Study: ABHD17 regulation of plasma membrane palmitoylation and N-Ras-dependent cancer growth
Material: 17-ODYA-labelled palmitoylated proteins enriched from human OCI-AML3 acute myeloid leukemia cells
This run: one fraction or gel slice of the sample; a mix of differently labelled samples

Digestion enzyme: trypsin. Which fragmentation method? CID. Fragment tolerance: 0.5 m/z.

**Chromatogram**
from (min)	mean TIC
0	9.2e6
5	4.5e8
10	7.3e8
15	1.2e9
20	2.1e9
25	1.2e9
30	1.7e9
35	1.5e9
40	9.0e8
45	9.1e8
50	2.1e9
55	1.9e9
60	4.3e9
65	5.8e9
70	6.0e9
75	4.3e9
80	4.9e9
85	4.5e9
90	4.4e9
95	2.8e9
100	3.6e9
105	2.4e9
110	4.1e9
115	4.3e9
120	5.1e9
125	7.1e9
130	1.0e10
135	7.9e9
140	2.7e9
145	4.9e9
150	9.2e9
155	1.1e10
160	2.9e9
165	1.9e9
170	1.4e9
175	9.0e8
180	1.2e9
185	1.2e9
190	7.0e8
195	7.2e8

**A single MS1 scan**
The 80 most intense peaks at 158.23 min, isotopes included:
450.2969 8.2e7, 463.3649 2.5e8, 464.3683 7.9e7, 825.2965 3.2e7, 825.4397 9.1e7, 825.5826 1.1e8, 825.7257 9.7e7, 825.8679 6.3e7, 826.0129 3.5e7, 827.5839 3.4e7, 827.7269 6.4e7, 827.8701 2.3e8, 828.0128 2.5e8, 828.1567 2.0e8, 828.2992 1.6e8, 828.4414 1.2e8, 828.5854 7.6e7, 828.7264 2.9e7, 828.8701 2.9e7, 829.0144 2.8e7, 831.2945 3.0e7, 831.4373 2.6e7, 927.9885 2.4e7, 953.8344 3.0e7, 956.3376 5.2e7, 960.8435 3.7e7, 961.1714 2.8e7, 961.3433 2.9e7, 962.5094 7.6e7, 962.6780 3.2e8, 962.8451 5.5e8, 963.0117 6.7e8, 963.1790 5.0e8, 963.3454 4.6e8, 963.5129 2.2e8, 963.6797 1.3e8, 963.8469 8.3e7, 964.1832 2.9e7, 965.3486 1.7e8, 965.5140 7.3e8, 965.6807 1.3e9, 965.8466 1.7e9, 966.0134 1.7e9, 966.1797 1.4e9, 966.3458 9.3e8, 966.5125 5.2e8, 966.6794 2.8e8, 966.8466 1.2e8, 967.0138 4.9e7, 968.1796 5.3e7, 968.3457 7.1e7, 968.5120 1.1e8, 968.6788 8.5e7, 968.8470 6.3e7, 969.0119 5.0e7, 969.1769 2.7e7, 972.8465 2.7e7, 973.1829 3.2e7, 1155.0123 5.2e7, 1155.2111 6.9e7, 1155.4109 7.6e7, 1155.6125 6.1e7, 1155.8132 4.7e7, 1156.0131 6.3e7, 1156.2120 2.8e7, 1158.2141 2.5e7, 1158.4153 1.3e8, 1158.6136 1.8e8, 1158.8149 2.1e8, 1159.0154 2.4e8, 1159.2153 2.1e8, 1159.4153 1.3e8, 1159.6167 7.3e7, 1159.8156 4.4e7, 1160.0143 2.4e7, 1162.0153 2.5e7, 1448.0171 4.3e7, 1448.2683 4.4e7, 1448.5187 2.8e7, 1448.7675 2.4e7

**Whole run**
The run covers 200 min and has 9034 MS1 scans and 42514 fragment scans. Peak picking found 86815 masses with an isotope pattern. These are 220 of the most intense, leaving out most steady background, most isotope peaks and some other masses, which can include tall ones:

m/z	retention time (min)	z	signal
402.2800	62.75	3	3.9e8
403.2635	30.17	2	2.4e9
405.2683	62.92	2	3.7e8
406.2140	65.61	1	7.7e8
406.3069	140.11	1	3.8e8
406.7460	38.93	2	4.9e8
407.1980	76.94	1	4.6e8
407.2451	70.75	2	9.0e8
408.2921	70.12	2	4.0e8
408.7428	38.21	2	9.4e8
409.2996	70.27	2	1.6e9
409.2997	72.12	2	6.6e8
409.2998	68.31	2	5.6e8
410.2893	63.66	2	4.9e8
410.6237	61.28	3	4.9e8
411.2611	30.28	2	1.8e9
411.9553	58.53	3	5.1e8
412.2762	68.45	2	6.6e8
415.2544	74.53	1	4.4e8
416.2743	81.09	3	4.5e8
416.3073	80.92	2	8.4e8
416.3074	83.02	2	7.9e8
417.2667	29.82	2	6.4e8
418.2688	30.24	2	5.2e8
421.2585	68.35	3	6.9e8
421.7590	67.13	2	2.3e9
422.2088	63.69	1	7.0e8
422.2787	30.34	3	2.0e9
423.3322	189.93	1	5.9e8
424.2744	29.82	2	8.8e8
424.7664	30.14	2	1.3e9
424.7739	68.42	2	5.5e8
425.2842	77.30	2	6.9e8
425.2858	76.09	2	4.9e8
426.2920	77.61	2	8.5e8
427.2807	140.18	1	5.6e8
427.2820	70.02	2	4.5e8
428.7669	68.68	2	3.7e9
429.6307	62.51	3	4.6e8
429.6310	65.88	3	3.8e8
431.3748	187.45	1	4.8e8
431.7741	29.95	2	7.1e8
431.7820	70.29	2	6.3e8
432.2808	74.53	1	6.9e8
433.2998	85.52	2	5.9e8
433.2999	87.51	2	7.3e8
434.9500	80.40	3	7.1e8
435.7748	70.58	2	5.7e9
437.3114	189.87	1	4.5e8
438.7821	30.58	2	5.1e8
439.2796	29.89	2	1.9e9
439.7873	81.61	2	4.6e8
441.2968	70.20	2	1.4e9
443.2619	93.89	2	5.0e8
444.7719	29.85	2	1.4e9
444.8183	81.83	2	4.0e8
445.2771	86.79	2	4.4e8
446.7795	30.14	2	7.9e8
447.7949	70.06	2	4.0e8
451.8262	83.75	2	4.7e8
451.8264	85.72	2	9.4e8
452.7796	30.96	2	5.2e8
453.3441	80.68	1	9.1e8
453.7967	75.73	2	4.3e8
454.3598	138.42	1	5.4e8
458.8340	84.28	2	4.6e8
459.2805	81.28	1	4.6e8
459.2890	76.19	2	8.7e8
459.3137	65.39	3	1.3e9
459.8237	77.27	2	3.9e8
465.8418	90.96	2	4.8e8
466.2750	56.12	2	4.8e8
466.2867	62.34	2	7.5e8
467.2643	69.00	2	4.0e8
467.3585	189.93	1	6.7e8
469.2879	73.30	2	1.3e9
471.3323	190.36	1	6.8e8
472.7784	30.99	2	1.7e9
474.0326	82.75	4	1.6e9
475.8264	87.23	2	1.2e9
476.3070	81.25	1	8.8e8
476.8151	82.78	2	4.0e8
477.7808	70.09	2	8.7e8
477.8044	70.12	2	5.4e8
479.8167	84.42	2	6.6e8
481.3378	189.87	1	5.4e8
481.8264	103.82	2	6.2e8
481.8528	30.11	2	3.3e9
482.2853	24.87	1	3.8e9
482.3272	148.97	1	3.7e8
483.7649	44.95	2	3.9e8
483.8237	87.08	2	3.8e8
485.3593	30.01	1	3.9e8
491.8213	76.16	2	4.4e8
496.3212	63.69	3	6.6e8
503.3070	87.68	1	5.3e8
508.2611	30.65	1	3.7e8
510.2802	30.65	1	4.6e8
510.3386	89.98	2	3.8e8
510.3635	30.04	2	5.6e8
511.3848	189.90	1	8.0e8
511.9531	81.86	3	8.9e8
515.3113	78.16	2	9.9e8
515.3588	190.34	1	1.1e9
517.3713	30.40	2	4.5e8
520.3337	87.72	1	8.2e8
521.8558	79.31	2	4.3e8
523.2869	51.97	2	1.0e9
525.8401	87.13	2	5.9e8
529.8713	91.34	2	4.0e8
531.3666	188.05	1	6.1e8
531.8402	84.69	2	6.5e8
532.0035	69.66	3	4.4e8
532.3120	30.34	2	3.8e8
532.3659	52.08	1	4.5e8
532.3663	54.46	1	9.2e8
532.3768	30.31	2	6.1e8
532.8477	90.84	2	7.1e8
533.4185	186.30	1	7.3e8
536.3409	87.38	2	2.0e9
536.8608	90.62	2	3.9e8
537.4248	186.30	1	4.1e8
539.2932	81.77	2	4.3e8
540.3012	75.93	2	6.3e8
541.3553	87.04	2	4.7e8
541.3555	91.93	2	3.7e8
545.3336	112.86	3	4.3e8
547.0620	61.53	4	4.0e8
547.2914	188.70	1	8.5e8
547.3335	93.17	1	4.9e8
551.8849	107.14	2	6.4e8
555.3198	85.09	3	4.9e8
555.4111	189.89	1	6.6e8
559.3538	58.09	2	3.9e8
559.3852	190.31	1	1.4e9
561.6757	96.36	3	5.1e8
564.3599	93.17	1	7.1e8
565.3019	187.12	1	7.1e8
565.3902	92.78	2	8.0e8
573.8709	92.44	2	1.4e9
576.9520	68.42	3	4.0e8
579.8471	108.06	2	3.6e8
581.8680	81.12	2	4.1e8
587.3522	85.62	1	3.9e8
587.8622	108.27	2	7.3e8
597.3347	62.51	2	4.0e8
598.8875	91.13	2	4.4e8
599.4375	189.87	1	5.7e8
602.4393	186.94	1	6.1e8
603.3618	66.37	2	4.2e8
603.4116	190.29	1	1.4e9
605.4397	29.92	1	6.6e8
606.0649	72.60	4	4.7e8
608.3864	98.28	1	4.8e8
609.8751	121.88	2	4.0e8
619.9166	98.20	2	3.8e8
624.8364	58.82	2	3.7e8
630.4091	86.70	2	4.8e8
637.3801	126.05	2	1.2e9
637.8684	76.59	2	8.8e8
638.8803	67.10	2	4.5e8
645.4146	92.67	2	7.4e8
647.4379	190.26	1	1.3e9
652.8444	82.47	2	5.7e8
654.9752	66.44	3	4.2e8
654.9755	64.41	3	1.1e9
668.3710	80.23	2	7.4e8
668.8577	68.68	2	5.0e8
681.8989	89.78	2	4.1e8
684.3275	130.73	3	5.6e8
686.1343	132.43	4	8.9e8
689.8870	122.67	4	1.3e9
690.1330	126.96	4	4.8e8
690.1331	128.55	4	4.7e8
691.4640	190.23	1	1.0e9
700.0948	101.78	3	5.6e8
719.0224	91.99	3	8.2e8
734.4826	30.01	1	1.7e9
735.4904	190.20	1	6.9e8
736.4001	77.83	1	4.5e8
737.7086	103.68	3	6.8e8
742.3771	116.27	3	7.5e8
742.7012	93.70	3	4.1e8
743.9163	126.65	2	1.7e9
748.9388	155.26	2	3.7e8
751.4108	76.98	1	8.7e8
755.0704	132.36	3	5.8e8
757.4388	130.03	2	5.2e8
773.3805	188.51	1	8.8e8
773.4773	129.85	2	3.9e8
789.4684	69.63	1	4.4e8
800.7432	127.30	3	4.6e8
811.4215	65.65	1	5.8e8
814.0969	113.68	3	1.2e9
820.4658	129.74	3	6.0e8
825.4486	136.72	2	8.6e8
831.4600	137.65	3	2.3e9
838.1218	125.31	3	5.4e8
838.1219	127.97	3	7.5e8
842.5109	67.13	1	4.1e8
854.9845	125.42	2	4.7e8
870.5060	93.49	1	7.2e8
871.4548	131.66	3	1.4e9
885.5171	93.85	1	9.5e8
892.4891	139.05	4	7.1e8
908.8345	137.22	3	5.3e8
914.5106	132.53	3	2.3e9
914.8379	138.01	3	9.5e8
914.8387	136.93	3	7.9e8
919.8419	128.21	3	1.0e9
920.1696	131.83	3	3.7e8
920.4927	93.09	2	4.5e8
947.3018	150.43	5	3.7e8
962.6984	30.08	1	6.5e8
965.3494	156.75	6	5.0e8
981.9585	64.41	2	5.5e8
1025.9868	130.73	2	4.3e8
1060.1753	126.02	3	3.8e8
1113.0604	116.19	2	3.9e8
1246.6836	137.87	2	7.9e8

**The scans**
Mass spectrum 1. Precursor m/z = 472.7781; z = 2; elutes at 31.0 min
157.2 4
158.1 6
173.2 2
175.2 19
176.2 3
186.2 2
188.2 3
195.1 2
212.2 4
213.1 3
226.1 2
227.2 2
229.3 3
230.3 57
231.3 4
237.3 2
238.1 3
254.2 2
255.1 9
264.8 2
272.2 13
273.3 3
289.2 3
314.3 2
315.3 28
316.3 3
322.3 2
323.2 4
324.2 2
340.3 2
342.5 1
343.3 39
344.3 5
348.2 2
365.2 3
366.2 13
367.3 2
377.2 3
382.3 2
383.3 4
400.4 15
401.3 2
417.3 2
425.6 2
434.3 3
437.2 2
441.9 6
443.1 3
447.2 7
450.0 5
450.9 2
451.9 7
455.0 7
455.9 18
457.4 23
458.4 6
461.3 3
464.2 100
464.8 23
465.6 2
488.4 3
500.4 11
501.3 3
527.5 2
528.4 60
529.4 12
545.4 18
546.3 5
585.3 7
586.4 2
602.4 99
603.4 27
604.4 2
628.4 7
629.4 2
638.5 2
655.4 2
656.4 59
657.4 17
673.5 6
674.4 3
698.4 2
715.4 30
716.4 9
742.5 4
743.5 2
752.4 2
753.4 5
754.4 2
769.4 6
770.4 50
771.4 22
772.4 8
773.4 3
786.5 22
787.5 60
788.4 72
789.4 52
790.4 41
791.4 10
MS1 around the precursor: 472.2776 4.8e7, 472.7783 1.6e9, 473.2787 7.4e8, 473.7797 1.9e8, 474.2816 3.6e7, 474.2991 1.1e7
First choice: [TMT6plex]-IGGAQNR, confident, 99%
Source protein: Macrophage migration inhibitory factor (MIF, P14174)
Interpreted peaks: 157.2 y1-H2O | 158.1 y1-NH3 | 175.2 y1 | 272.2 y2-NH3 | 289.2 y2 | 315.3 a1 | 343.3 b1 | 382.3 b2-H2O | 400.4 b2 | 401.3 b2 13C | 417.3 y3 | 457.4 b3 | 458.4 b3 13C | 464.2 parent-H2O²⁺ | 488.4 y4 | 500.4 a4 | 528.4 b4 | 529.4 b4 13C | 545.4 y5 | 546.3 y5 13C | 585.3 y6-NH3 | 586.4 y6-NH3 13C | 602.4 y6 | 603.4 y6 13C | 638.5 b5-H2O | 656.4 b5 | 657.4 b5 13C | 752.4 b6-H2O | 753.4 b6-NH3 | 754.4 b6-NH3 13C | 770.4 b6 | 771.4 b6 13C

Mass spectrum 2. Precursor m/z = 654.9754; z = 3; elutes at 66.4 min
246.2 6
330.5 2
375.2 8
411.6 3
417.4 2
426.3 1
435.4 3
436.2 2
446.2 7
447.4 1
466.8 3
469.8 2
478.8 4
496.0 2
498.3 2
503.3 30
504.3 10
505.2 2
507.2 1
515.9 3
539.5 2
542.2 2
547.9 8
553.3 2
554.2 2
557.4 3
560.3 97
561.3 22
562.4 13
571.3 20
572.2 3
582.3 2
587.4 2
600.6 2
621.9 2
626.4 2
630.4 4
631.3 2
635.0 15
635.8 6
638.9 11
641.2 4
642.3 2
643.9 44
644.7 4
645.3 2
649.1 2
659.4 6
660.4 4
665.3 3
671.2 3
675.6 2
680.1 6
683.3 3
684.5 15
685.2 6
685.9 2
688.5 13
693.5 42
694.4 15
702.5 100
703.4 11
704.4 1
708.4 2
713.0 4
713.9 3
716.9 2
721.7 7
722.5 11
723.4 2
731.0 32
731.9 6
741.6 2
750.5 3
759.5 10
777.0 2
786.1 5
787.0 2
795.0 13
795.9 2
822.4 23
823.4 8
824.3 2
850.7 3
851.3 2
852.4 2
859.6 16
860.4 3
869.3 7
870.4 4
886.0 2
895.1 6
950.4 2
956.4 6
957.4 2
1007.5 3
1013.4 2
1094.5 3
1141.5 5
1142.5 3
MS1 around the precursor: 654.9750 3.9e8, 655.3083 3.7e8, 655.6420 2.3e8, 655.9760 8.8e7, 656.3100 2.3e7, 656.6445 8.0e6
First choice: NAHSATTWSGQYVGGAEAR, confident, 99%
Source protein: Streptavidin (P22629, Streptomyces avidinii), a common contaminant
Interpreted peaks: 246.2 y2 | 375.2 y3 | 446.2 y4 | 478.8 b9²⁺ | 503.3 y5 | 547.9 y11²⁺ | 560.3 y6 | 561.3 y6 13C | 571.3 b11²⁺ | 582.3 b6 | 643.9 b12-H2O²⁺ | 659.4 y7 | 665.3 b7-H2O | 683.3 b7 | 693.5 b13-H2O²⁺ | 702.5 b13²⁺ | 731.0 b14²⁺ | 759.5 b15²⁺ | 795.0 b16²⁺ | 822.4 y8 | 823.4 y8 13C | 851.3 b8-H2O | 852.4 b8-H2O 13C | 859.6 b17²⁺ | 869.3 b8 | 870.4 b8 13C | 895.1 b18²⁺ | 956.4 b9 | 957.4 b9 13C | 1007.5 y10 | 1013.4 b10 | 1094.5 y11 | 1141.5 b11 | 1142.5 b11 13C

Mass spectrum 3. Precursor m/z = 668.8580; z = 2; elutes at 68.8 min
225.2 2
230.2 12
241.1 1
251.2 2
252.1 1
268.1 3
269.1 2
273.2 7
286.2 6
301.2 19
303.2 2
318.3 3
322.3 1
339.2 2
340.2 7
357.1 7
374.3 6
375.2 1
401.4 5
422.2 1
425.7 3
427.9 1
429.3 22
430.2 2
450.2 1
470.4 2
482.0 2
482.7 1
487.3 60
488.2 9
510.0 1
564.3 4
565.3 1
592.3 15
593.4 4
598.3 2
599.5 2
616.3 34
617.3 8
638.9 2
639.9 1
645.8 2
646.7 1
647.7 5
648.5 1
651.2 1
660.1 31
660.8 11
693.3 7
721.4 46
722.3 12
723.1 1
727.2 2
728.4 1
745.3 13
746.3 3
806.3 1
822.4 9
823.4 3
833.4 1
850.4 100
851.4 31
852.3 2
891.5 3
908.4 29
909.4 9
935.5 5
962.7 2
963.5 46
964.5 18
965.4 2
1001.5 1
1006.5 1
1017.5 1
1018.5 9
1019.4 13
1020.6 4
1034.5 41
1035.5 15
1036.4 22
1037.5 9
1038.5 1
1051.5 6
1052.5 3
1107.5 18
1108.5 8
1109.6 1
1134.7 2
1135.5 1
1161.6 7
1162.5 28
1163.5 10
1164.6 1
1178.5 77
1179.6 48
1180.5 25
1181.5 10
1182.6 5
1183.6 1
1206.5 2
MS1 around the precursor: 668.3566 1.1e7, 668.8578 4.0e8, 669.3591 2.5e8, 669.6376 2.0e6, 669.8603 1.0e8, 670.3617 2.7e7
First choice: [TMT6plex]-AQYEEIAQR, confident, 99%
Source protein: Keratin, type II cytoskeletal 2 epidermal (KRT2, P35908) (or a close relative), a common contaminant
Interpreted peaks: 273.2 a1 | 286.2 y2-NH3 | 301.2 b1 | 357.1 y3-NH3 | 374.3 y3 | 375.2 y3 13C | 429.3 b2 | 430.2 b2 13C | 487.3 y4 | 488.2 y4 13C | 564.3 a3 | 592.3 b3 | 593.4 b3 13C | 598.3 y5-H2O | 616.3 y5 | 617.3 y5 13C | 660.1 parent-H2O²⁺ | 660.8 parent-NH3²⁺ | 693.3 a4 | 721.4 b4 | 722.3 b4 13C | 745.3 y6 | 746.3 y6 13C | 822.4 a5 | 850.4 b5 | 851.4 b5 13C | 908.4 y7 | 909.4 y7 13C | 935.5 a6 | 963.5 b6 | 964.5 b6 13C | 1018.5 y8-H2O | 1019.4 y8-NH3 | 1020.6 y8-NH3 13C | 1034.5 b7 | 1035.5 b7 13C | 1036.4 y8 | 1037.5 y8 13C | 1162.5 b8 | 1163.5 b8 13C

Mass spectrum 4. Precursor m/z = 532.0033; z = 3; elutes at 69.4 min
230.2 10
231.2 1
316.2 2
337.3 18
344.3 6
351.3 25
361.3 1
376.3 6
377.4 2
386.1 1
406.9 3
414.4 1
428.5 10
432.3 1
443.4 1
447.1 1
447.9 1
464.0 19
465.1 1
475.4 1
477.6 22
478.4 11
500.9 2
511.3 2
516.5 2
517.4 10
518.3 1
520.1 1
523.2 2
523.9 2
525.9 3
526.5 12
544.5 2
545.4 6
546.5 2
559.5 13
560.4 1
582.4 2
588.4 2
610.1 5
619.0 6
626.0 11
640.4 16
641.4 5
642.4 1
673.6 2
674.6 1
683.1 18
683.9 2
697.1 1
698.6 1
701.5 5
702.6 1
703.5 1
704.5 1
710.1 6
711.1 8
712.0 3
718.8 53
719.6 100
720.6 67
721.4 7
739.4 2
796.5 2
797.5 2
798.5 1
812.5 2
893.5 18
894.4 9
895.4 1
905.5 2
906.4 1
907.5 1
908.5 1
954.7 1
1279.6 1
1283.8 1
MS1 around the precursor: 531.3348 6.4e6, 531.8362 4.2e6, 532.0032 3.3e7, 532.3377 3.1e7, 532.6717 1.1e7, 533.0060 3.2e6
First choice: [TMT6plex]-NK[TMT6plex]PGVYTK[TMT6plex], confident, 99%
Source protein: Trypsin (P00761, Sus scrofa) (or a close relative), a common contaminant
Interpreted peaks: 344.3 b1 | 351.3 b2²⁺ | 376.3 y1 | 377.4 y1 13C | 428.5 b4²⁺ | 477.6 b5²⁺ or y2 | 559.5 b6²⁺ | 610.1 b7²⁺ | 626.0 y7²⁺ | 640.4 y3 | 641.4 y3 13C | 701.5 b2 | 702.6 b2 13C | 739.4 y4 | 796.5 y5 | 893.5 y6 | 894.4 y6 13C

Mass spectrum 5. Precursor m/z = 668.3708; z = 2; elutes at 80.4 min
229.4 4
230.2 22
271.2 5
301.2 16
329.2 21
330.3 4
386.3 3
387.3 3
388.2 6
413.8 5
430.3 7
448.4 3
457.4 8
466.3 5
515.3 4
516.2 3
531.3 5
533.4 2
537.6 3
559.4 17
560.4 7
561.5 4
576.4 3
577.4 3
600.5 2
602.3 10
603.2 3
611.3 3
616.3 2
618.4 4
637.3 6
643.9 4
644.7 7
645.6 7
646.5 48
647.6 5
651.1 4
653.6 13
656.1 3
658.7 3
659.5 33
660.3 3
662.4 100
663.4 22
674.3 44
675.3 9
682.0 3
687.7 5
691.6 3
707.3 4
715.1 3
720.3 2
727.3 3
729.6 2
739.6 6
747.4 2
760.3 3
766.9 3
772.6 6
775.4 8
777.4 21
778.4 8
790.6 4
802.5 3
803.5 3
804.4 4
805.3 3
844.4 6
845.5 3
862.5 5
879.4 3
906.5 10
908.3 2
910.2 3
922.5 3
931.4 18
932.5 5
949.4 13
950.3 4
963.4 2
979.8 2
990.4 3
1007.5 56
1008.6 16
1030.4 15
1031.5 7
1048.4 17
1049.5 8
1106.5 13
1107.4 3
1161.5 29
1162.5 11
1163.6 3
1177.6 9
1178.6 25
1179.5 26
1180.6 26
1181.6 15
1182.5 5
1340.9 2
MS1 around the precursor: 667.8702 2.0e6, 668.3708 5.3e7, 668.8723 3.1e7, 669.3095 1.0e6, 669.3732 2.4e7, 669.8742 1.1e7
First choice: [TMT6plex]-VTEDTSSVLR, confident, 99%
Source protein: Propionyl-CoA carboxylase alpha chain, mitochondrial (PCCA, P05165)
Interpreted peaks: 271.2 y2-NH3 | 301.2 a1 | 329.2 b1 | 387.3 y3 | 430.3 b2 | 457.4 y4-NH3 | 531.3 a3 | 559.4 b3 | 560.4 b3 13C | 659.5 parent-H2O²⁺ | 662.4 y6 | 663.4 y6 13C | 674.3 b4 | 675.3 b4 13C | 747.4 a5 | 775.4 b5 | 777.4 y7 | 778.4 y7 13C | 844.4 b6-H2O | 845.5 b6-H2O 13C | 862.5 b6 | 906.5 y8 | 931.4 b7-H2O | 932.5 b7-H2O 13C | 949.4 b7 | 950.3 b7 13C | 1007.5 y9 | 1008.6 y9 13C | 1048.4 b8 | 1049.5 b8 13C | 1161.5 b9 | 1162.5 b9 13C

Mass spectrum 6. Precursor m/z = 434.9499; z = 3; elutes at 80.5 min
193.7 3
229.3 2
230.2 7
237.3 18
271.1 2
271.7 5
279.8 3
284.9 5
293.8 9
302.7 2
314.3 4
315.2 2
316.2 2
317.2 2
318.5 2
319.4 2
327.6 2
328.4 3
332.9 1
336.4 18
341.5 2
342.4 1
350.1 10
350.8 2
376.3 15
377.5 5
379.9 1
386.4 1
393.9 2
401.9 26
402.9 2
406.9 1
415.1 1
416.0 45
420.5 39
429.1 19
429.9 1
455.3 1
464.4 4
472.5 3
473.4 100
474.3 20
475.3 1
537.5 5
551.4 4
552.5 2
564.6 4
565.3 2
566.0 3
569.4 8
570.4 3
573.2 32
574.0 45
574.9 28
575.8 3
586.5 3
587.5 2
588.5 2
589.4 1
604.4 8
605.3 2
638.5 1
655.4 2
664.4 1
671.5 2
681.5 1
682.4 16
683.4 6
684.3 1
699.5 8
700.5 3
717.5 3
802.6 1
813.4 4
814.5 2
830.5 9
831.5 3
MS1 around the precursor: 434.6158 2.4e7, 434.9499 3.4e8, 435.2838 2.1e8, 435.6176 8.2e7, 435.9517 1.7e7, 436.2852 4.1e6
First choice: [TMT6plex]-RVTIMPK[TMT6plex], confident, 98%
Source protein: Histone H3.3 (H3-3A, P84243) (or a close relative)
Interpreted peaks: 237.3 y2²⁺ | 293.8 b3²⁺ | 350.1 b4²⁺ | 376.3 y1 | 377.5 y1 13C | 416.0 b5²⁺ | 429.1 parent-H2O³⁺ | 464.4 b6²⁺ | 473.4 y2 | 474.3 y2 13C | 569.4 b3-NH3 | 570.4 b3-NH3 13C | 604.4 y3 | 605.3 y3 13C | 682.4 b4-NH3 | 683.4 b4-NH3 13C | 699.5 b4 | 717.5 y4 | 830.5 b5 | 831.5 b5 13C

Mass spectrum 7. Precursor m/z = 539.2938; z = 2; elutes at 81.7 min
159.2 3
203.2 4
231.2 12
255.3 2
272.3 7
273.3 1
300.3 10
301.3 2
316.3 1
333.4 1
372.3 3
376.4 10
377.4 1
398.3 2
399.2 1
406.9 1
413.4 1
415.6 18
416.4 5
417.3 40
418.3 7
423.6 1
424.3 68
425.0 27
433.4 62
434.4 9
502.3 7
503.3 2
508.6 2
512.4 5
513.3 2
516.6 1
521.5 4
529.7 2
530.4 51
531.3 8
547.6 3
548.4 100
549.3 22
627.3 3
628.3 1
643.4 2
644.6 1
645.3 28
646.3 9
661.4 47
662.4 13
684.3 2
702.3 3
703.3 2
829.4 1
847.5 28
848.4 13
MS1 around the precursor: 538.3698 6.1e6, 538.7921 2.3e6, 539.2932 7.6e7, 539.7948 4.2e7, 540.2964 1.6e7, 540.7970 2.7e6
First choice: TEWLDGK[TMT6plex], confident, 99%
Source protein: Peptidyl-prolyl cis-trans isomerase A (PPIA, P62937) (or a close relative)
Interpreted peaks: 159.2 imm. W | 203.2 a2 | 231.2 b2 | 376.4 y1 | 377.4 y1 13C | 417.3 b3 | 418.3 b3 13C | 424.3 y5²⁺ | 433.4 y2 | 434.4 y2 13C | 502.3 a4 | 512.4 b4-H2O | 548.4 y3 | 549.3 y3 13C | 627.3 b5-H2O | 628.3 b5-H2O 13C | 645.3 b5 | 646.3 b5 13C | 661.4 y4 | 662.4 y4 13C | 684.3 b6-H2O | 702.3 b6 | 703.3 b6 13C | 847.5 y5 | 848.4 y5 13C

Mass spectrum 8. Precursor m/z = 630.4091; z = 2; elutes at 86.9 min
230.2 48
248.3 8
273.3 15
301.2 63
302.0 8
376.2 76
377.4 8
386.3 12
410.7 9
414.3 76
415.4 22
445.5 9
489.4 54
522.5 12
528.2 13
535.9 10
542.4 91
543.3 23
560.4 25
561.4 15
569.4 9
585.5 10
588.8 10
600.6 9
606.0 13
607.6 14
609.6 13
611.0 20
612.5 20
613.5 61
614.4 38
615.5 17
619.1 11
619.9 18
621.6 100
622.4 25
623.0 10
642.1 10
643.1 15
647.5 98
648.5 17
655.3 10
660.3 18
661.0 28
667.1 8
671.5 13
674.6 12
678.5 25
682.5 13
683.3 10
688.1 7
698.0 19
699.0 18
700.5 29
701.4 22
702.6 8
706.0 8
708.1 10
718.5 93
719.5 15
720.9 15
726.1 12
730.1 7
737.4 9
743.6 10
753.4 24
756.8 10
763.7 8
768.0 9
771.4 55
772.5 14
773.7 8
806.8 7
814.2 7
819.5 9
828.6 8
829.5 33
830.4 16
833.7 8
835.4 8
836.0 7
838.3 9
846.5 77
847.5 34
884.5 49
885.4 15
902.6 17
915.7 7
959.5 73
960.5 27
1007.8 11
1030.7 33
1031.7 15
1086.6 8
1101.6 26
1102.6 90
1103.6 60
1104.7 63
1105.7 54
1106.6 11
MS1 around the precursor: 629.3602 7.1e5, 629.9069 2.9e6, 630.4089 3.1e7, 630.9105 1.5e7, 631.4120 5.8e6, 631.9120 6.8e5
First choice: [TMT6plex]-ALQASALK[TMT6plex], confident, 99%
Source protein: Fructose-bisphosphate aldolase A (ALDOA, P04075)
Interpreted peaks: 273.3 a1 | 301.2 b1 | 376.2 y1 | 377.4 y1 13C | 386.3 a2 | 414.3 b2 | 415.4 b2 13C | 489.4 y2 | 542.4 b3 | 543.3 b3 13C | 560.4 y3 | 613.5 b4 | 621.6 parent-H2O²⁺ | 647.5 y4 | 648.5 y4 13C | 682.5 b5-H2O | 700.5 b5 | 718.5 y5 | 719.5 y5 13C | 753.4 b6-H2O | 771.4 b6 | 772.5 b6 13C | 828.6 y6-H2O | 846.5 y6 | 847.5 y6 13C | 884.5 b7 | 885.4 b7 13C | 959.5 y7 | 960.5 y7 13C

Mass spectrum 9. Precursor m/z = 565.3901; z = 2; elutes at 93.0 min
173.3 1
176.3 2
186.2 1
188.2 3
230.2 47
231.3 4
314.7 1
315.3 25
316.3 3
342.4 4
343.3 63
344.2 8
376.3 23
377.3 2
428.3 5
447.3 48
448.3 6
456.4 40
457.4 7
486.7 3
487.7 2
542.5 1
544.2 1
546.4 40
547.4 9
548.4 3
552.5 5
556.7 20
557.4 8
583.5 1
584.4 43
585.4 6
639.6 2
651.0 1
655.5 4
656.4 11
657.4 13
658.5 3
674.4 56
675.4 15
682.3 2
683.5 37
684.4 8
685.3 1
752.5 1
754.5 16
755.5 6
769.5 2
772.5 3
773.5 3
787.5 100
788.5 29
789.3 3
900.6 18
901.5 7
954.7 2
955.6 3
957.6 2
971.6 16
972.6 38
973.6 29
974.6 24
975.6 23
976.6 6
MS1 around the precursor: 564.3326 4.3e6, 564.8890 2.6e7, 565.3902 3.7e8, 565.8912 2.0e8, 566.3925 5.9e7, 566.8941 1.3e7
First choice: [TMT6plex]-ILGAVAK[TMT6plex], fairly confident, 85%; or something else, doubtful, 15%
Source protein: Vinculin (VCL, P18206) (or a close relative)
Interpreted peaks: 315.3 a1 | 343.3 b1 | 376.3 y1 | 377.3 y1 13C | 428.3 a2 | 447.3 y2 | 448.3 y2 13C | 456.4 b2 | 457.4 b2 13C | 546.4 y3 | 547.4 y3 13C | 556.7 parent-H2O²⁺ | 584.4 b4 | 585.4 b4 13C | 655.5 a5 | 656.4 y5-H2O | 657.4 y5-NH3 | 658.5 y5-NH3 13C | 674.4 y5 | 675.4 y5 13C | 683.5 b5 | 684.4 b5 13C | 754.5 b6 | 755.5 b6 13C | 787.5 y6 | 788.5 y6 13C

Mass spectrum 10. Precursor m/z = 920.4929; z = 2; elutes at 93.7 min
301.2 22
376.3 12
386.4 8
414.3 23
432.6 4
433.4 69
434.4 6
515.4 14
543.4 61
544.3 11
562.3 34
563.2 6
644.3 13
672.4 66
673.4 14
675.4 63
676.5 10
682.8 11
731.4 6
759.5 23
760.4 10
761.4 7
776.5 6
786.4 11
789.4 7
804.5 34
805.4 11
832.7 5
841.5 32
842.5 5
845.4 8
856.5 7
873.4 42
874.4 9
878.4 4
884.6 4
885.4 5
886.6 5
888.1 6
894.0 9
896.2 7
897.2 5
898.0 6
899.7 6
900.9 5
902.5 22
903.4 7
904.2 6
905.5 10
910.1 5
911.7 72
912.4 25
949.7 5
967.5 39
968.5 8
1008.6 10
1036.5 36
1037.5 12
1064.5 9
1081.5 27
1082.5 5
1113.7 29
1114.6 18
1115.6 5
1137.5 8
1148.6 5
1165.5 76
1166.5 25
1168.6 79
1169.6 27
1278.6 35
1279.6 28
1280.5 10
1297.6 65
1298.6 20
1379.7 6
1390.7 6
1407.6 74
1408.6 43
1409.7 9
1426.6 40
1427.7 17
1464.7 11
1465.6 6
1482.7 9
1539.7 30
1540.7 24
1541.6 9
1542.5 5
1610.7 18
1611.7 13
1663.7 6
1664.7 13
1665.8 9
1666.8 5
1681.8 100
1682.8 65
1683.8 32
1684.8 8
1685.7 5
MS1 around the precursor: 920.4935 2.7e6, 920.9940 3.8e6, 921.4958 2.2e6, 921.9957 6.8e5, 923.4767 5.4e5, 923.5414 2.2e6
First choice: [TMT6plex]-ALEESNYELEGK[TMT6plex], confident, 99%
Source protein: Keratin, type I cytoskeletal 10 (KRT10, P13645) (or a close relative), a common contaminant
Interpreted peaks: 301.2 b1 | 376.3 y1 | 386.4 a2 | 414.3 b2 | 433.4 y2 | 434.4 y2 13C | 515.4 a3 | 543.4 b3 | 562.3 y3 | 563.2 y3 13C | 644.3 a4 | 672.4 b4 | 673.4 b4 13C | 675.4 y4 | 676.5 y4 13C | 731.4 a5 | 759.5 b5 | 760.4 b5 13C | 786.4 y5-H2O | 804.5 y5 | 805.4 y5 13C | 845.4 a6 | 856.5 b6-NH3 | 873.4 b6 | 874.4 b6 13C | 911.7 parent-H2O²⁺ | 967.5 y6 | 968.5 y6 13C | 1036.5 b7 | 1037.5 b7 13C | 1064.5 y7-NH3 | 1081.5 y7 | 1082.5 y7 13C | 1137.5 a8 | 1148.6 b8-NH3 | 1165.5 b8 | 1166.5 b8 13C | 1168.6 y8 | 1169.6 y8 13C | 1278.6 b9 | 1297.6 y9 | 1298.6 y9 13C | 1379.7 a10 | 1390.7 b10-NH3 | 1407.6 b10 | 1408.6 b10 13C | 1426.6 y10 | 1427.7 y10 13C | 1464.7 b11 | 1465.6 b11 13C | 1539.7 y11 | 1540.7 y11 13C

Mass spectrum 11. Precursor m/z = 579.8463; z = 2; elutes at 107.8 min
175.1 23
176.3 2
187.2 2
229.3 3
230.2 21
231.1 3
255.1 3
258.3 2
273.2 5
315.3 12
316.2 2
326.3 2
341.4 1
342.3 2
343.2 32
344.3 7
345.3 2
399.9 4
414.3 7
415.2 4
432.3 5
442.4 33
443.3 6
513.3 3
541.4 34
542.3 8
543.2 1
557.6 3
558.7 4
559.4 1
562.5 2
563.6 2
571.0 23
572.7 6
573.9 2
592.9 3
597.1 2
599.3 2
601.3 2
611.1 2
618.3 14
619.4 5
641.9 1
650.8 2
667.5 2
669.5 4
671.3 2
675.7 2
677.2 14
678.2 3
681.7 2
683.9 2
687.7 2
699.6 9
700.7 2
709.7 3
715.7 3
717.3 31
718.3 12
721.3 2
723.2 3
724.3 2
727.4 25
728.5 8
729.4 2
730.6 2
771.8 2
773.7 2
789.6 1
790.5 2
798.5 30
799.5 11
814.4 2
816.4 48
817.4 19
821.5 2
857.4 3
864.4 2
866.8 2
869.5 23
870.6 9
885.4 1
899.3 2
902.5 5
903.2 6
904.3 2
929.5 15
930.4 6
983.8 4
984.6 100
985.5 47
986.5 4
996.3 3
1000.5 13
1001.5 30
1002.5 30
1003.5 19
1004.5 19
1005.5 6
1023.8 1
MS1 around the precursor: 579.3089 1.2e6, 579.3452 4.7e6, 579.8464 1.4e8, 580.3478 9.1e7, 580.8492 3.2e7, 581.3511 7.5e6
First choice: [TMT6plex]-LVVWAADR, confident, 99%
Source protein: Methylcrotonoyl-CoA carboxylase subunit alpha, mitochondrial (MCCC1, Q96RQ3)
Interpreted peaks: 175.1 y1 | 273.2 y2-NH3 | 315.3 a1 | 343.2 b1 | 414.3 a2 | 432.3 y4 | 442.4 b2 | 443.3 b2 13C | 541.4 b3 | 542.3 b3 13C | 571.0 parent-H2O²⁺ | 601.3 y5-NH3 | 618.3 y5 | 619.4 y5 13C | 717.3 y6 | 718.3 y6 13C | 727.4 b4 | 728.5 b4 13C | 798.5 b5 | 799.5 b5 13C | 816.4 y7 | 817.4 y7 13C | 869.5 b6 | 870.6 b6 13C | 984.6 b7 | 985.5 b7 13C

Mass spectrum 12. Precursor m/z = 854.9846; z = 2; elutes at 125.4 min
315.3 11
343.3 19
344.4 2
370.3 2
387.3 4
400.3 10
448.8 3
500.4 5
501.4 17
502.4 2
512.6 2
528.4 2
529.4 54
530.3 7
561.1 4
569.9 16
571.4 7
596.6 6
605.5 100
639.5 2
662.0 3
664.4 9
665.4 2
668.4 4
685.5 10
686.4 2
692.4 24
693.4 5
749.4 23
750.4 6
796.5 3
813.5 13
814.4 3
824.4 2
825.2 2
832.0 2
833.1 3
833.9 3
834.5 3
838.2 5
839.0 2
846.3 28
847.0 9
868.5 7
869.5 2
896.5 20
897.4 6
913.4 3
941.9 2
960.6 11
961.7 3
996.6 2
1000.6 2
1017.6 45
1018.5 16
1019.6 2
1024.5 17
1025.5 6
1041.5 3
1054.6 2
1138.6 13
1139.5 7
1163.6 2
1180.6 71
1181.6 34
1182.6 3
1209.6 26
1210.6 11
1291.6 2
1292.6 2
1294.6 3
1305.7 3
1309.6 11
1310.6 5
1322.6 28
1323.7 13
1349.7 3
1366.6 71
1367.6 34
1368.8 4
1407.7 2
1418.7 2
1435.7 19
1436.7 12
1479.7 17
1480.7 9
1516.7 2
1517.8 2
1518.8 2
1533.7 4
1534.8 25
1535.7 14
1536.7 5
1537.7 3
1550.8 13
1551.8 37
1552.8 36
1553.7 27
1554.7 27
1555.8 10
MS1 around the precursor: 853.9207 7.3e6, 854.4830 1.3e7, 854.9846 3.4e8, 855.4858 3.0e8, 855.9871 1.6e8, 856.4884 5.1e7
First choice: [TMT6plex]-LGEYGFQNALIVR, confident, 99%
Source protein: Albumin (ALB, P02769, Bos taurus), a common contaminant
Interpreted peaks: 315.3 a1 | 343.3 b1 | 370.3 y3-NH3 | 387.3 y3 | 400.3 b2 | 500.4 y4 | 501.4 a3 | 529.4 b3 | 530.3 b3 13C | 571.4 y5 | 664.4 a4 | 668.4 y6-NH3 | 685.5 y6 | 686.4 y6 13C | 692.4 b4 | 693.4 b4 13C | 749.4 b5 | 750.4 b5 13C | 796.5 y7-NH3 | 813.5 y7 | 814.4 y7 13C | 846.3 parent-H2O²⁺ | 868.5 a6 | 896.5 b6 | 897.4 b6 13C | 960.6 y8 | 961.7 y8 13C | 1000.6 y9-NH3 | 1017.6 y9 | 1018.5 y9 13C | 1024.5 b7 | 1025.5 b7 13C | 1138.6 b8 | 1139.5 b8 13C | 1163.6 y10-NH3 | 1180.6 y10 | 1181.6 y10 13C | 1209.6 b9 | 1210.6 b9 13C | 1291.6 y11-H2O | 1305.7 b10-NH3 | 1309.6 y11 | 1310.6 y11 13C | 1322.6 b10 | 1323.7 b10 13C | 1349.7 y12-NH3 | 1366.6 y12 | 1367.6 y12 13C | 1435.7 b11 | 1436.7 b11 13C | 1534.8 b12 | 1535.7 b12 13C

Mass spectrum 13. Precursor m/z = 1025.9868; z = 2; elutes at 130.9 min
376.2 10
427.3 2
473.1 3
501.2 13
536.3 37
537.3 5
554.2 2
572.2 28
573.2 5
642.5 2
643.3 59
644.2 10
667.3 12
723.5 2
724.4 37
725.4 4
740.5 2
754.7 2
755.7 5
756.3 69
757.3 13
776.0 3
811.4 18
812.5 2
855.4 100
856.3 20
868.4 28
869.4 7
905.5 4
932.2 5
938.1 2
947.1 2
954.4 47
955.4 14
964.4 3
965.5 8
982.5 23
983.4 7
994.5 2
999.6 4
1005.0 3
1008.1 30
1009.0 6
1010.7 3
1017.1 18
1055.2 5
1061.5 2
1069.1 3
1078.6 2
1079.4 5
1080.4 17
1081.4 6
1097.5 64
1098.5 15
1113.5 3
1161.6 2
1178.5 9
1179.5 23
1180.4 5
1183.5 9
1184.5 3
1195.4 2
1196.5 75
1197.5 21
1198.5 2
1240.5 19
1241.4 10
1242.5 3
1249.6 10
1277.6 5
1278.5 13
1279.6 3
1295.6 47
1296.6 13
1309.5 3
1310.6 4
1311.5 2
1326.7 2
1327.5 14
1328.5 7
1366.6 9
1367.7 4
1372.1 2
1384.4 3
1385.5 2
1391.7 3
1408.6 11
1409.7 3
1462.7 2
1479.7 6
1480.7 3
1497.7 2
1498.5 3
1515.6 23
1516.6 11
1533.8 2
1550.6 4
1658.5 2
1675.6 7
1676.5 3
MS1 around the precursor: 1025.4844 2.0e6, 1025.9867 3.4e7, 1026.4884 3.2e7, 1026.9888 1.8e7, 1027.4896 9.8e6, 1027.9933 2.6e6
First choice: [Acetyl]-DDDIAALVVDNGSGMC[Carbamidomethyl]K[TMT6plex], confident, 99%
Source protein: Actin, cytoplasmic 1 (ACTB, P60709)
Interpreted peaks: 376.2 y1 | 473.1 a4 | 501.2 b4 | 536.3 y2 | 537.3 y2 13C | 554.2 b5-H2O | 572.2 b5 | 573.2 b5 13C | 643.3 b6 | 644.2 b6 13C | 667.3 y3 | 724.4 y4 | 725.4 y4 13C | 756.3 b7 | 757.3 b7 13C | 811.4 y5 | 812.5 y5 13C | 855.4 b8 | 856.3 b8 13C | 868.4 y6 | 869.4 y6 13C | 954.4 b9 | 955.4 b9 13C | 964.4 y7-H2O | 965.5 y7-NH3 | 982.5 y7 | 983.4 y7 13C | 1017.1 parent-H2O²⁺ | 1079.4 y8-H2O | 1080.4 y8-NH3 | 1081.4 y8-NH3 13C | 1097.5 y8 | 1098.5 y8 13C | 1178.5 y9-H2O | 1179.5 y9-NH3 | 1180.4 y9-NH3 13C | 1183.5 b11 | 1184.5 b11 13C | 1196.5 y9 | 1197.5 y9 13C | 1240.5 b12 | 1241.4 b12 13C | 1277.6 y10-H2O | 1278.5 y10-NH3 | 1279.6 y10-NH3 13C | 1295.6 y10 | 1296.6 y10 13C | 1309.5 b13-H2O | 1310.6 b13-NH3 | 1311.5 b13-NH3 13C | 1327.5 b13 | 1328.5 b13 13C | 1366.6 b14-H2O | 1391.7 y11-NH3 | 1408.6 y11 | 1409.7 y11 13C | 1462.7 y12-NH3 | 1479.7 y12 | 1480.7 y12 13C | 1497.7 b15-H2O | 1498.5 b15-NH3 | 1515.6 b15 | 1516.6 b15 13C | 1675.6 b16 | 1676.5 b16 13C

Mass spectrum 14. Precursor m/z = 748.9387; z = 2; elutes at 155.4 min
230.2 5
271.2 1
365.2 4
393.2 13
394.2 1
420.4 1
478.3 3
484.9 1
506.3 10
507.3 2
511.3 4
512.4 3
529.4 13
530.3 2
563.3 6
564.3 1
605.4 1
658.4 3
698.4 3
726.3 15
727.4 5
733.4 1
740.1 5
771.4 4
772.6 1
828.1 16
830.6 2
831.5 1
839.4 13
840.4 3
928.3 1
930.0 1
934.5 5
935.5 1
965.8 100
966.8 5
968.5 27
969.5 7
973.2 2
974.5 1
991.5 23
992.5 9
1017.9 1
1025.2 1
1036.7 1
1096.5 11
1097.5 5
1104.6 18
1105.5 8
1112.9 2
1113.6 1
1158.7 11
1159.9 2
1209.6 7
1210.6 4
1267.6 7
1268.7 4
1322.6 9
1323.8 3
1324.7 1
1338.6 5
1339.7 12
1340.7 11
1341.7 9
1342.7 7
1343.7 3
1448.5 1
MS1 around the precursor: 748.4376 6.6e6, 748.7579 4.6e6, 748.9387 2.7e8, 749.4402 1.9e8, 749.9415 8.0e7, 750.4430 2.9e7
First choice: [TMT6plex]-YLGYLEQLLR, confident, 99%
Source protein: Alpha-S1-casein (CSN1S1, P02662, Bos taurus), a common contaminant
Interpreted peaks: 365.2 a1 | 393.2 b1 | 394.2 b1 13C | 478.3 a2 | 506.3 b2 | 507.3 b2 13C | 511.3 y4-H2O | 529.4 y4 | 530.3 y4 13C | 563.3 b3 | 564.3 b3 13C | 658.4 y5 | 698.4 a4 | 726.3 b4 | 727.4 b4 13C | 740.1 parent-H2O²⁺ | 771.4 y6 | 772.6 y6 13C | 839.4 b5 | 840.4 b5 13C | 934.5 y7 | 935.5 y7 13C | 968.5 b6 | 969.5 b6 13C | 991.5 y8 | 992.5 y8 13C | 1096.5 b7 | 1097.5 b7 13C | 1104.6 y9 | 1105.5 y9 13C | 1209.6 b8 | 1210.6 b8 13C | 1322.6 b9 | 1323.8 b9 13C

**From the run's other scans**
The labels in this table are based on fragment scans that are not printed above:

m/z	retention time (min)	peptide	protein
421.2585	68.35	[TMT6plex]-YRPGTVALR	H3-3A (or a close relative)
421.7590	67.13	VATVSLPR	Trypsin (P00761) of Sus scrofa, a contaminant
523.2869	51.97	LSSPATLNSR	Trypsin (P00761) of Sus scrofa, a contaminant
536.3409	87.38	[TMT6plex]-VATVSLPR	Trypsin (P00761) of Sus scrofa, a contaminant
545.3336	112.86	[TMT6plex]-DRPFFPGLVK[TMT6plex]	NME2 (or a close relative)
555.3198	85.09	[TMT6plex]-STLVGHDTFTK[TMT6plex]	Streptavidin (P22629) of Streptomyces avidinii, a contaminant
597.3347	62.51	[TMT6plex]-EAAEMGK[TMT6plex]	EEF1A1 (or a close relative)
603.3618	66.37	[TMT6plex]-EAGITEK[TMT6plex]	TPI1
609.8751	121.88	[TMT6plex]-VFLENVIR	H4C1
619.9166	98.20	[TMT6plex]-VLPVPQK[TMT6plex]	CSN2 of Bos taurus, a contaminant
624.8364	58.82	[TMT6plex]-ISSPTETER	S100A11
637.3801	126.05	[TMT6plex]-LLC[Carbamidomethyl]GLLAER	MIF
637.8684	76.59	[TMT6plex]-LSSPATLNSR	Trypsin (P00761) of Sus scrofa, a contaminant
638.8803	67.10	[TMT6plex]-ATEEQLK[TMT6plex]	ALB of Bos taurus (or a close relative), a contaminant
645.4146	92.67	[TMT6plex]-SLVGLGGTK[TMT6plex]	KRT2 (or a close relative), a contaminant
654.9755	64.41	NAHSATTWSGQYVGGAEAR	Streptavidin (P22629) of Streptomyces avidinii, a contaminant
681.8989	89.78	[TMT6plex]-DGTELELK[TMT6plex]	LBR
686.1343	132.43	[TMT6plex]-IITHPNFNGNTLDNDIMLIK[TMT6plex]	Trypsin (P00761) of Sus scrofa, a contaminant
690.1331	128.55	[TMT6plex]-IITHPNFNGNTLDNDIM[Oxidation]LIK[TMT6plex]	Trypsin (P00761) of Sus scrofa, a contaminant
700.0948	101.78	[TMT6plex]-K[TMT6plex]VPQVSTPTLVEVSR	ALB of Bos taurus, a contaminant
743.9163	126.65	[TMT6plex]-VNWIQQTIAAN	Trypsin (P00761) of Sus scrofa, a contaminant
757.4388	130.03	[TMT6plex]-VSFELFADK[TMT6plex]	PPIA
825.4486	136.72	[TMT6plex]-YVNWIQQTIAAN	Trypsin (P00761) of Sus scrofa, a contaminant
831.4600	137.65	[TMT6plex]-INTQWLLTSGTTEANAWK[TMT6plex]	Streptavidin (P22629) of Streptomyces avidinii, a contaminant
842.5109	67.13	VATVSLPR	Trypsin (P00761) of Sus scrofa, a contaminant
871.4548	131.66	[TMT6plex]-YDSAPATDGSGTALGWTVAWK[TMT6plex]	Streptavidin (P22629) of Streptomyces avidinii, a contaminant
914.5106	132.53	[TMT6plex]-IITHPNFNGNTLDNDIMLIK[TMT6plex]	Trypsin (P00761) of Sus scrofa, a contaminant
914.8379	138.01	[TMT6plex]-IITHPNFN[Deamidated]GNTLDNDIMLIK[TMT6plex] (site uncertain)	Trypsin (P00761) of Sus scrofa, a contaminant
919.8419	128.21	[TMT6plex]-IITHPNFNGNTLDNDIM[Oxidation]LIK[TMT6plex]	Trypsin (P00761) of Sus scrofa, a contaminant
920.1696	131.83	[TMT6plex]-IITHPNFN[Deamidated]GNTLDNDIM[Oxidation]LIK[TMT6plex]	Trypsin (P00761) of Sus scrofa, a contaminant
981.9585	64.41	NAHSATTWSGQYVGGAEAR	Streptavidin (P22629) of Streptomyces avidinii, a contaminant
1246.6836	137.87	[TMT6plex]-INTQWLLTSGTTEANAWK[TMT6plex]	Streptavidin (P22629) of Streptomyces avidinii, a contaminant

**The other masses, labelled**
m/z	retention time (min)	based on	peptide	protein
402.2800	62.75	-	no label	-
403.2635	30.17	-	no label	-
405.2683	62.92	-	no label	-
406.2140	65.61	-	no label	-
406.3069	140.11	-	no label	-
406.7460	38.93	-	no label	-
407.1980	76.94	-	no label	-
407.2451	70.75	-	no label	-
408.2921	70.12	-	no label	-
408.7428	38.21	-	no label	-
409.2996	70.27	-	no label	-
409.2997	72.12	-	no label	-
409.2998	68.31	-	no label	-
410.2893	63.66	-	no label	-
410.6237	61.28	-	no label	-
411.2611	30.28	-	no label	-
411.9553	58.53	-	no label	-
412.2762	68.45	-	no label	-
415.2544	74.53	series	likely a PEG-type polymer or detergent, one of a series 44.026 Da apart in neutral mass	-
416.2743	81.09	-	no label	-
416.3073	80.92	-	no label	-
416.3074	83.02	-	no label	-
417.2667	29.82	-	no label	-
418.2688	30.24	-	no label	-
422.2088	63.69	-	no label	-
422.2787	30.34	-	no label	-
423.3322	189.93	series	likely a PEG-type polymer or detergent, one of a series 44.026 Da apart in neutral mass	-
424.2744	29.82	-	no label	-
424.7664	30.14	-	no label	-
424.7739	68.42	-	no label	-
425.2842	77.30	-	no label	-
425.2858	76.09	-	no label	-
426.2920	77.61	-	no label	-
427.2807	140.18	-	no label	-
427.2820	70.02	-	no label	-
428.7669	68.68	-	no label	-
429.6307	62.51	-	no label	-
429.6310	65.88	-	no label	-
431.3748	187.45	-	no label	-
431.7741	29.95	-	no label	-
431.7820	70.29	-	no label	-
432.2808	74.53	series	likely a PEG-type polymer or detergent, one of a series 44.026 Da apart in neutral mass	-
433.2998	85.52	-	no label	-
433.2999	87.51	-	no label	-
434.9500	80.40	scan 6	[TMT6plex]-RVTIMPK[TMT6plex]	H3-3A (or a close relative)
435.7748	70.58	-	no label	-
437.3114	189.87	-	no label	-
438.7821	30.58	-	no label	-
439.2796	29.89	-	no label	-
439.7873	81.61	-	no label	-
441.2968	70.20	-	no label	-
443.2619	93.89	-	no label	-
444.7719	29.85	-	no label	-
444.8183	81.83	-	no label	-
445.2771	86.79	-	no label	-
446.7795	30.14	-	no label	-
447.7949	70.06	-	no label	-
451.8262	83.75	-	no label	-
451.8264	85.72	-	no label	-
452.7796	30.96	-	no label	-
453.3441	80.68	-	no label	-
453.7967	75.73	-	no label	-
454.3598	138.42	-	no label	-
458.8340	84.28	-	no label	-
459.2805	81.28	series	likely a PEG-type polymer or detergent, one of a series 44.026 Da apart in neutral mass	-
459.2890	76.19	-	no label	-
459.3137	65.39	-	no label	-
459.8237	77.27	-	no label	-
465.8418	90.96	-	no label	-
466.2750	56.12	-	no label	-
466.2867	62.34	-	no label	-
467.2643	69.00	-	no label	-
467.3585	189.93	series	likely a PEG-type polymer or detergent, one of a series 44.026 Da apart in neutral mass	-
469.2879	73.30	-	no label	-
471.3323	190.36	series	likely a PEG-type polymer or detergent, one of a series 44.026 Da apart in neutral mass	-
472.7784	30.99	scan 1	[TMT6plex]-IGGAQNR	MIF
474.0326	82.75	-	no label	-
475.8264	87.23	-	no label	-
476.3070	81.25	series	likely a PEG-type polymer or detergent, one of a series 44.026 Da apart in neutral mass	-
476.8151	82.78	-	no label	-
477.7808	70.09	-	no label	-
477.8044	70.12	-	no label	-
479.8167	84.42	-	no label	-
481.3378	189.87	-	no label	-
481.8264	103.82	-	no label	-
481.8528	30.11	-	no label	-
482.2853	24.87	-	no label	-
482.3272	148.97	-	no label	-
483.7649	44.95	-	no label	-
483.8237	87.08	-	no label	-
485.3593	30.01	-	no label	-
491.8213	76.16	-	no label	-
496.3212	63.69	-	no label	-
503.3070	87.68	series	likely a PEG-type polymer or detergent, one of a series 44.026 Da apart in neutral mass	-
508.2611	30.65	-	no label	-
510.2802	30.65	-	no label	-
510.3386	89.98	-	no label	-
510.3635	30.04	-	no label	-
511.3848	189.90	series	likely a PEG-type polymer or detergent, one of a series 44.026 Da apart in neutral mass	-
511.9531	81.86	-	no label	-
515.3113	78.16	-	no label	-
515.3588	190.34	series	likely a PEG-type polymer or detergent, one of a series 44.026 Da apart in neutral mass	-
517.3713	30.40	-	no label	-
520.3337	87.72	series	likely a PEG-type polymer or detergent, one of a series 44.026 Da apart in neutral mass	-
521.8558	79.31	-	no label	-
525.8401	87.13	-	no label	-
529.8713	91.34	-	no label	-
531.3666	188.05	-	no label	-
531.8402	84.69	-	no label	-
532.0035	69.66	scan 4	[TMT6plex]-NK[TMT6plex]PGVYTK[TMT6plex]	Trypsin (P00761) of Sus scrofa (or a close relative), a contaminant
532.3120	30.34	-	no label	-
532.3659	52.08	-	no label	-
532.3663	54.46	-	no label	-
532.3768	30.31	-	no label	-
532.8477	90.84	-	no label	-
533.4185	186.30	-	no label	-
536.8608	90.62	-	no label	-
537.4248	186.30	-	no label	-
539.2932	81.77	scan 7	TEWLDGK[TMT6plex]	PPIA (or a close relative)
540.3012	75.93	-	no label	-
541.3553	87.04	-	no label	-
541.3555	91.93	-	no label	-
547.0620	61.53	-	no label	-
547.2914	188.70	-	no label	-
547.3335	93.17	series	likely a PEG-type polymer or detergent, one of a series 44.026 Da apart in neutral mass	-
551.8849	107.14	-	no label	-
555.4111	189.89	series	likely a PEG-type polymer or detergent, one of a series 44.026 Da apart in neutral mass	-
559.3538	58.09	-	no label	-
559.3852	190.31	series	likely a PEG-type polymer or detergent, one of a series 44.026 Da apart in neutral mass	-
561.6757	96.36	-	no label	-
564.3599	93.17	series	likely a PEG-type polymer or detergent, one of a series 44.026 Da apart in neutral mass	-
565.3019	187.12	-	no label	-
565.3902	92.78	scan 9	[TMT6plex]-ILGAVAK[TMT6plex]	VCL (or a close relative)
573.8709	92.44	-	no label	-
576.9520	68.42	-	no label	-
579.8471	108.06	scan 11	[TMT6plex]-LVVWAADR	MCCC1
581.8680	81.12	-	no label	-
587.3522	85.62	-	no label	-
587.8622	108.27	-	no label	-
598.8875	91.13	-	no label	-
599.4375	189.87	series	likely a PEG-type polymer or detergent, one of a series 44.026 Da apart in neutral mass	-
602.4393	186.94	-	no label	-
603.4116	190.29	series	likely a PEG-type polymer or detergent, one of a series 44.026 Da apart in neutral mass	-
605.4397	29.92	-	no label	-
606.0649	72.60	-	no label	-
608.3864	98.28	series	likely a PEG-type polymer or detergent, one of a series 44.026 Da apart in neutral mass	-
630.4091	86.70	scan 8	[TMT6plex]-ALQASALK[TMT6plex]	ALDOA
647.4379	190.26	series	likely a PEG-type polymer or detergent, one of a series 44.026 Da apart in neutral mass	-
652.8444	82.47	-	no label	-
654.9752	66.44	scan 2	NAHSATTWSGQYVGGAEAR	Streptavidin (P22629) of Streptomyces avidinii, a contaminant
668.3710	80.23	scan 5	[TMT6plex]-VTEDTSSVLR	PCCA
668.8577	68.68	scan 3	[TMT6plex]-AQYEEIAQR	KRT2 (or a close relative), a contaminant
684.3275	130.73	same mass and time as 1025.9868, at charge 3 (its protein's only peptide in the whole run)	[Acetyl]-DDDIAALVVDNGSGMC[Carbamidomethyl]K[TMT6plex]	ACTB (rests on one peptide)
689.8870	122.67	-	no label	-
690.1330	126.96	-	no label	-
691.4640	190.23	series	likely a PEG-type polymer or detergent, one of a series 44.026 Da apart in neutral mass	-
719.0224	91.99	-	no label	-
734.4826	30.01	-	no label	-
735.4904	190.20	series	likely a PEG-type polymer or detergent, one of a series 44.026 Da apart in neutral mass	-
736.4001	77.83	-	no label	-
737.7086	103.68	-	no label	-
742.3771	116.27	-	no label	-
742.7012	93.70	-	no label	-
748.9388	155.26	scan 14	[TMT6plex]-YLGYLEQLLR	CSN1S1 of Bos taurus, a contaminant
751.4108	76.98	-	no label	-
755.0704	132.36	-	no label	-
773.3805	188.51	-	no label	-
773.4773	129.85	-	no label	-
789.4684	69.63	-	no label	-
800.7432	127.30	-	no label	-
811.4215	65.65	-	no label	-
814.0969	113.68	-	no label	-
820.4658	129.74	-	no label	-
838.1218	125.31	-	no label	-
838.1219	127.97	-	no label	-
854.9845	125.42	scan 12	[TMT6plex]-LGEYGFQNALIVR	ALB of Bos taurus, a contaminant
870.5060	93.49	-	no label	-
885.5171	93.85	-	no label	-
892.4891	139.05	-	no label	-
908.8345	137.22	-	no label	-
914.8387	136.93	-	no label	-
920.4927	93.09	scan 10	[TMT6plex]-ALEESNYELEGK[TMT6plex]	KRT10 (or a close relative), a contaminant
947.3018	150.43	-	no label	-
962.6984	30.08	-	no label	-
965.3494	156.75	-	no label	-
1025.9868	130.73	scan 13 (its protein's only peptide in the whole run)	[Acetyl]-DDDIAALVVDNGSGMC[Carbamidomethyl]K[TMT6plex]	ACTB (rests on one peptide)
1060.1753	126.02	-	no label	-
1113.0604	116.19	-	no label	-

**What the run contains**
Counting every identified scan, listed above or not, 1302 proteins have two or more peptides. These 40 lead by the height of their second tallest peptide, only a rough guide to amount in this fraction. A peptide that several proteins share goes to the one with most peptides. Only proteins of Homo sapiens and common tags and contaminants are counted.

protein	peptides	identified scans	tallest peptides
Trypsin (P00761, Sus scrofa), a common contaminant	19	412	2.3e9 2.3e9 1.7e9
Streptavidin (P22629, Streptomyces avidinii), a common contaminant	18	655	2.3e9 1.4e9 5.5e8
Macrophage migration inhibitory factor (MIF, P14174)	5	72	1.7e9 1.2e9 1.1e8
Keratin, type II cytoskeletal 2 epidermal (KRT2, P35908), a common contaminant	41	89	7.4e8 7.4e8 5.0e8
Histone H3.3 (H3-3A, P84243)	9	15	7.1e8 6.9e8 9.0e7
Albumin (ALB, P02769, Bos taurus), a common contaminant	33	57	5.6e8 4.7e8 4.5e8
Peptidyl-prolyl cis-trans isomerase A (PPIA, P62937)	18	45	5.2e8 4.3e8 2.3e8
Nucleoside diphosphate kinase B (NME2, P22392)	14	40	4.3e8 4.2e8 3.5e8
Keratin, type I cytoskeletal 10 (KRT10, P13645), a common contaminant	39	78	4.5e8 3.9e8 3.1e8
Methylcrotonoyl-CoA carboxylase subunit alpha, mitochondrial (MCCC1, Q96RQ3)	31	62	3.6e8 3.6e8 2.2e8
Elongation factor 1-alpha 1 (EEF1A1, P68104) (or a close relative)	22	61	4.0e8 3.1e8 2.0e8
Propionyl-CoA carboxylase alpha chain, mitochondrial (PCCA, P05165)	33	62	7.4e8 3.0e8 2.0e8
Tubulin alpha-1A chain (TUBA1A, Q71U36) (or a close relative)	18	30	3.2e8 3.0e8 1.4e8
Histone H2B type 1-D (H2BC5, P58876) (or a close relative)	4	7	5.8e8 3.0e8 1.1e8
Actin, cytoplasmic 2 (ACTG1, P63261)	28	122	2.4e9 2.8e8 2.6e8
Fructose-bisphosphate aldolase A (ALDOA, P04075)	16	22	4.8e8 2.5e8 1.7e8
Beta-casein (CSN2, P02666, Bos taurus), a common contaminant	4	14	3.8e8 2.4e8 2.3e8
Large ribosomal subunit protein eL20 (RPL18A, Q02543)	3	5	3.0e8 2.2e8 1.2e6
Heat shock protein HSP 90-beta (HSP90AB1, P08238)	24	39	2.6e8 2.1e8 1.5e8
Profilin-1 (PFN1, P07737)	8	21	4.1e8 2.1e8 1.3e8
Large ribosomal subunit protein eL28 (RPL28, P46779)	6	10	3.4e8 2.1e8 1.9e8
Large ribosomal subunit protein uL5 (RPL11, P62913)	4	6	2.3e8 2.1e8 3.0e7
Phosphoglycerate kinase 1 (PGK1, P00558)	24	49	2.4e8 2.0e8 1.6e8
Keratin, type II cytoskeletal 1 (KRT1, P04264), a common contaminant	27	48	4.6e8 2.0e8 1.6e8
Trifunctional enzyme subunit beta, mitochondrial (HADHB, P55084)	19	30	2.7e8 2.0e8 1.3e8
Cofilin-1 (CFL1, P23528)	11	16	2.1e8 2.0e8 1.6e8
Glyceraldehyde-3-phosphate dehydrogenase (GAPDH, P04406)	17	39	8.3e8 1.9e8 1.6e8
Protein S100-A6 (S100A6, P06703)	2	5	2.8e8 1.9e8
L-lactate dehydrogenase B chain (LDHB, P07195)	13	26	2.5e8 1.8e8 8.7e7
Small ribosomal subunit protein eS25 (RPS25, P62851)	3	4	2.1e8 1.8e8 1.5e8
Guanine nucleotide-binding protein G(i) subunit alpha-2 (GNAI2, P04899)	17	55	4.4e8 1.7e8 1.4e8
L-lactate dehydrogenase A chain (LDHA, P00338)	16	31	2.3e8 1.7e8 1.7e8
Galectin-1 (LGALS1, P09382)	6	11	2.1e8 1.7e8 9.6e6
Phosphoglycerate mutase 1 (PGAM1, P18669)	5	9	1.7e8 1.7e8 1.4e8
ADP-ribosylation factor 1 (ARF1, P84077)	10	23	3.1e8 1.6e8 1.2e8
14-3-3 protein gamma (YWHAG, P61981)	12	20	1.8e8 1.6e8 2.6e7
Small ribosomal subunit protein uS3 (RPS3, P23396)	11	15	1.6e8 1.6e8 7.2e7
Triosephosphate isomerase (TPI1, P60174)	13	31	4.2e8 1.5e8 1.2e8
Linker for activation of T-cells family member 2 (LAT2, Q9GZY6)	8	12	1.9e8 1.4e8 9.0e7
Large ribosomal subunit protein eL14 (RPL14, P50914)	6	11	2.2e8 1.4e8 2.3e7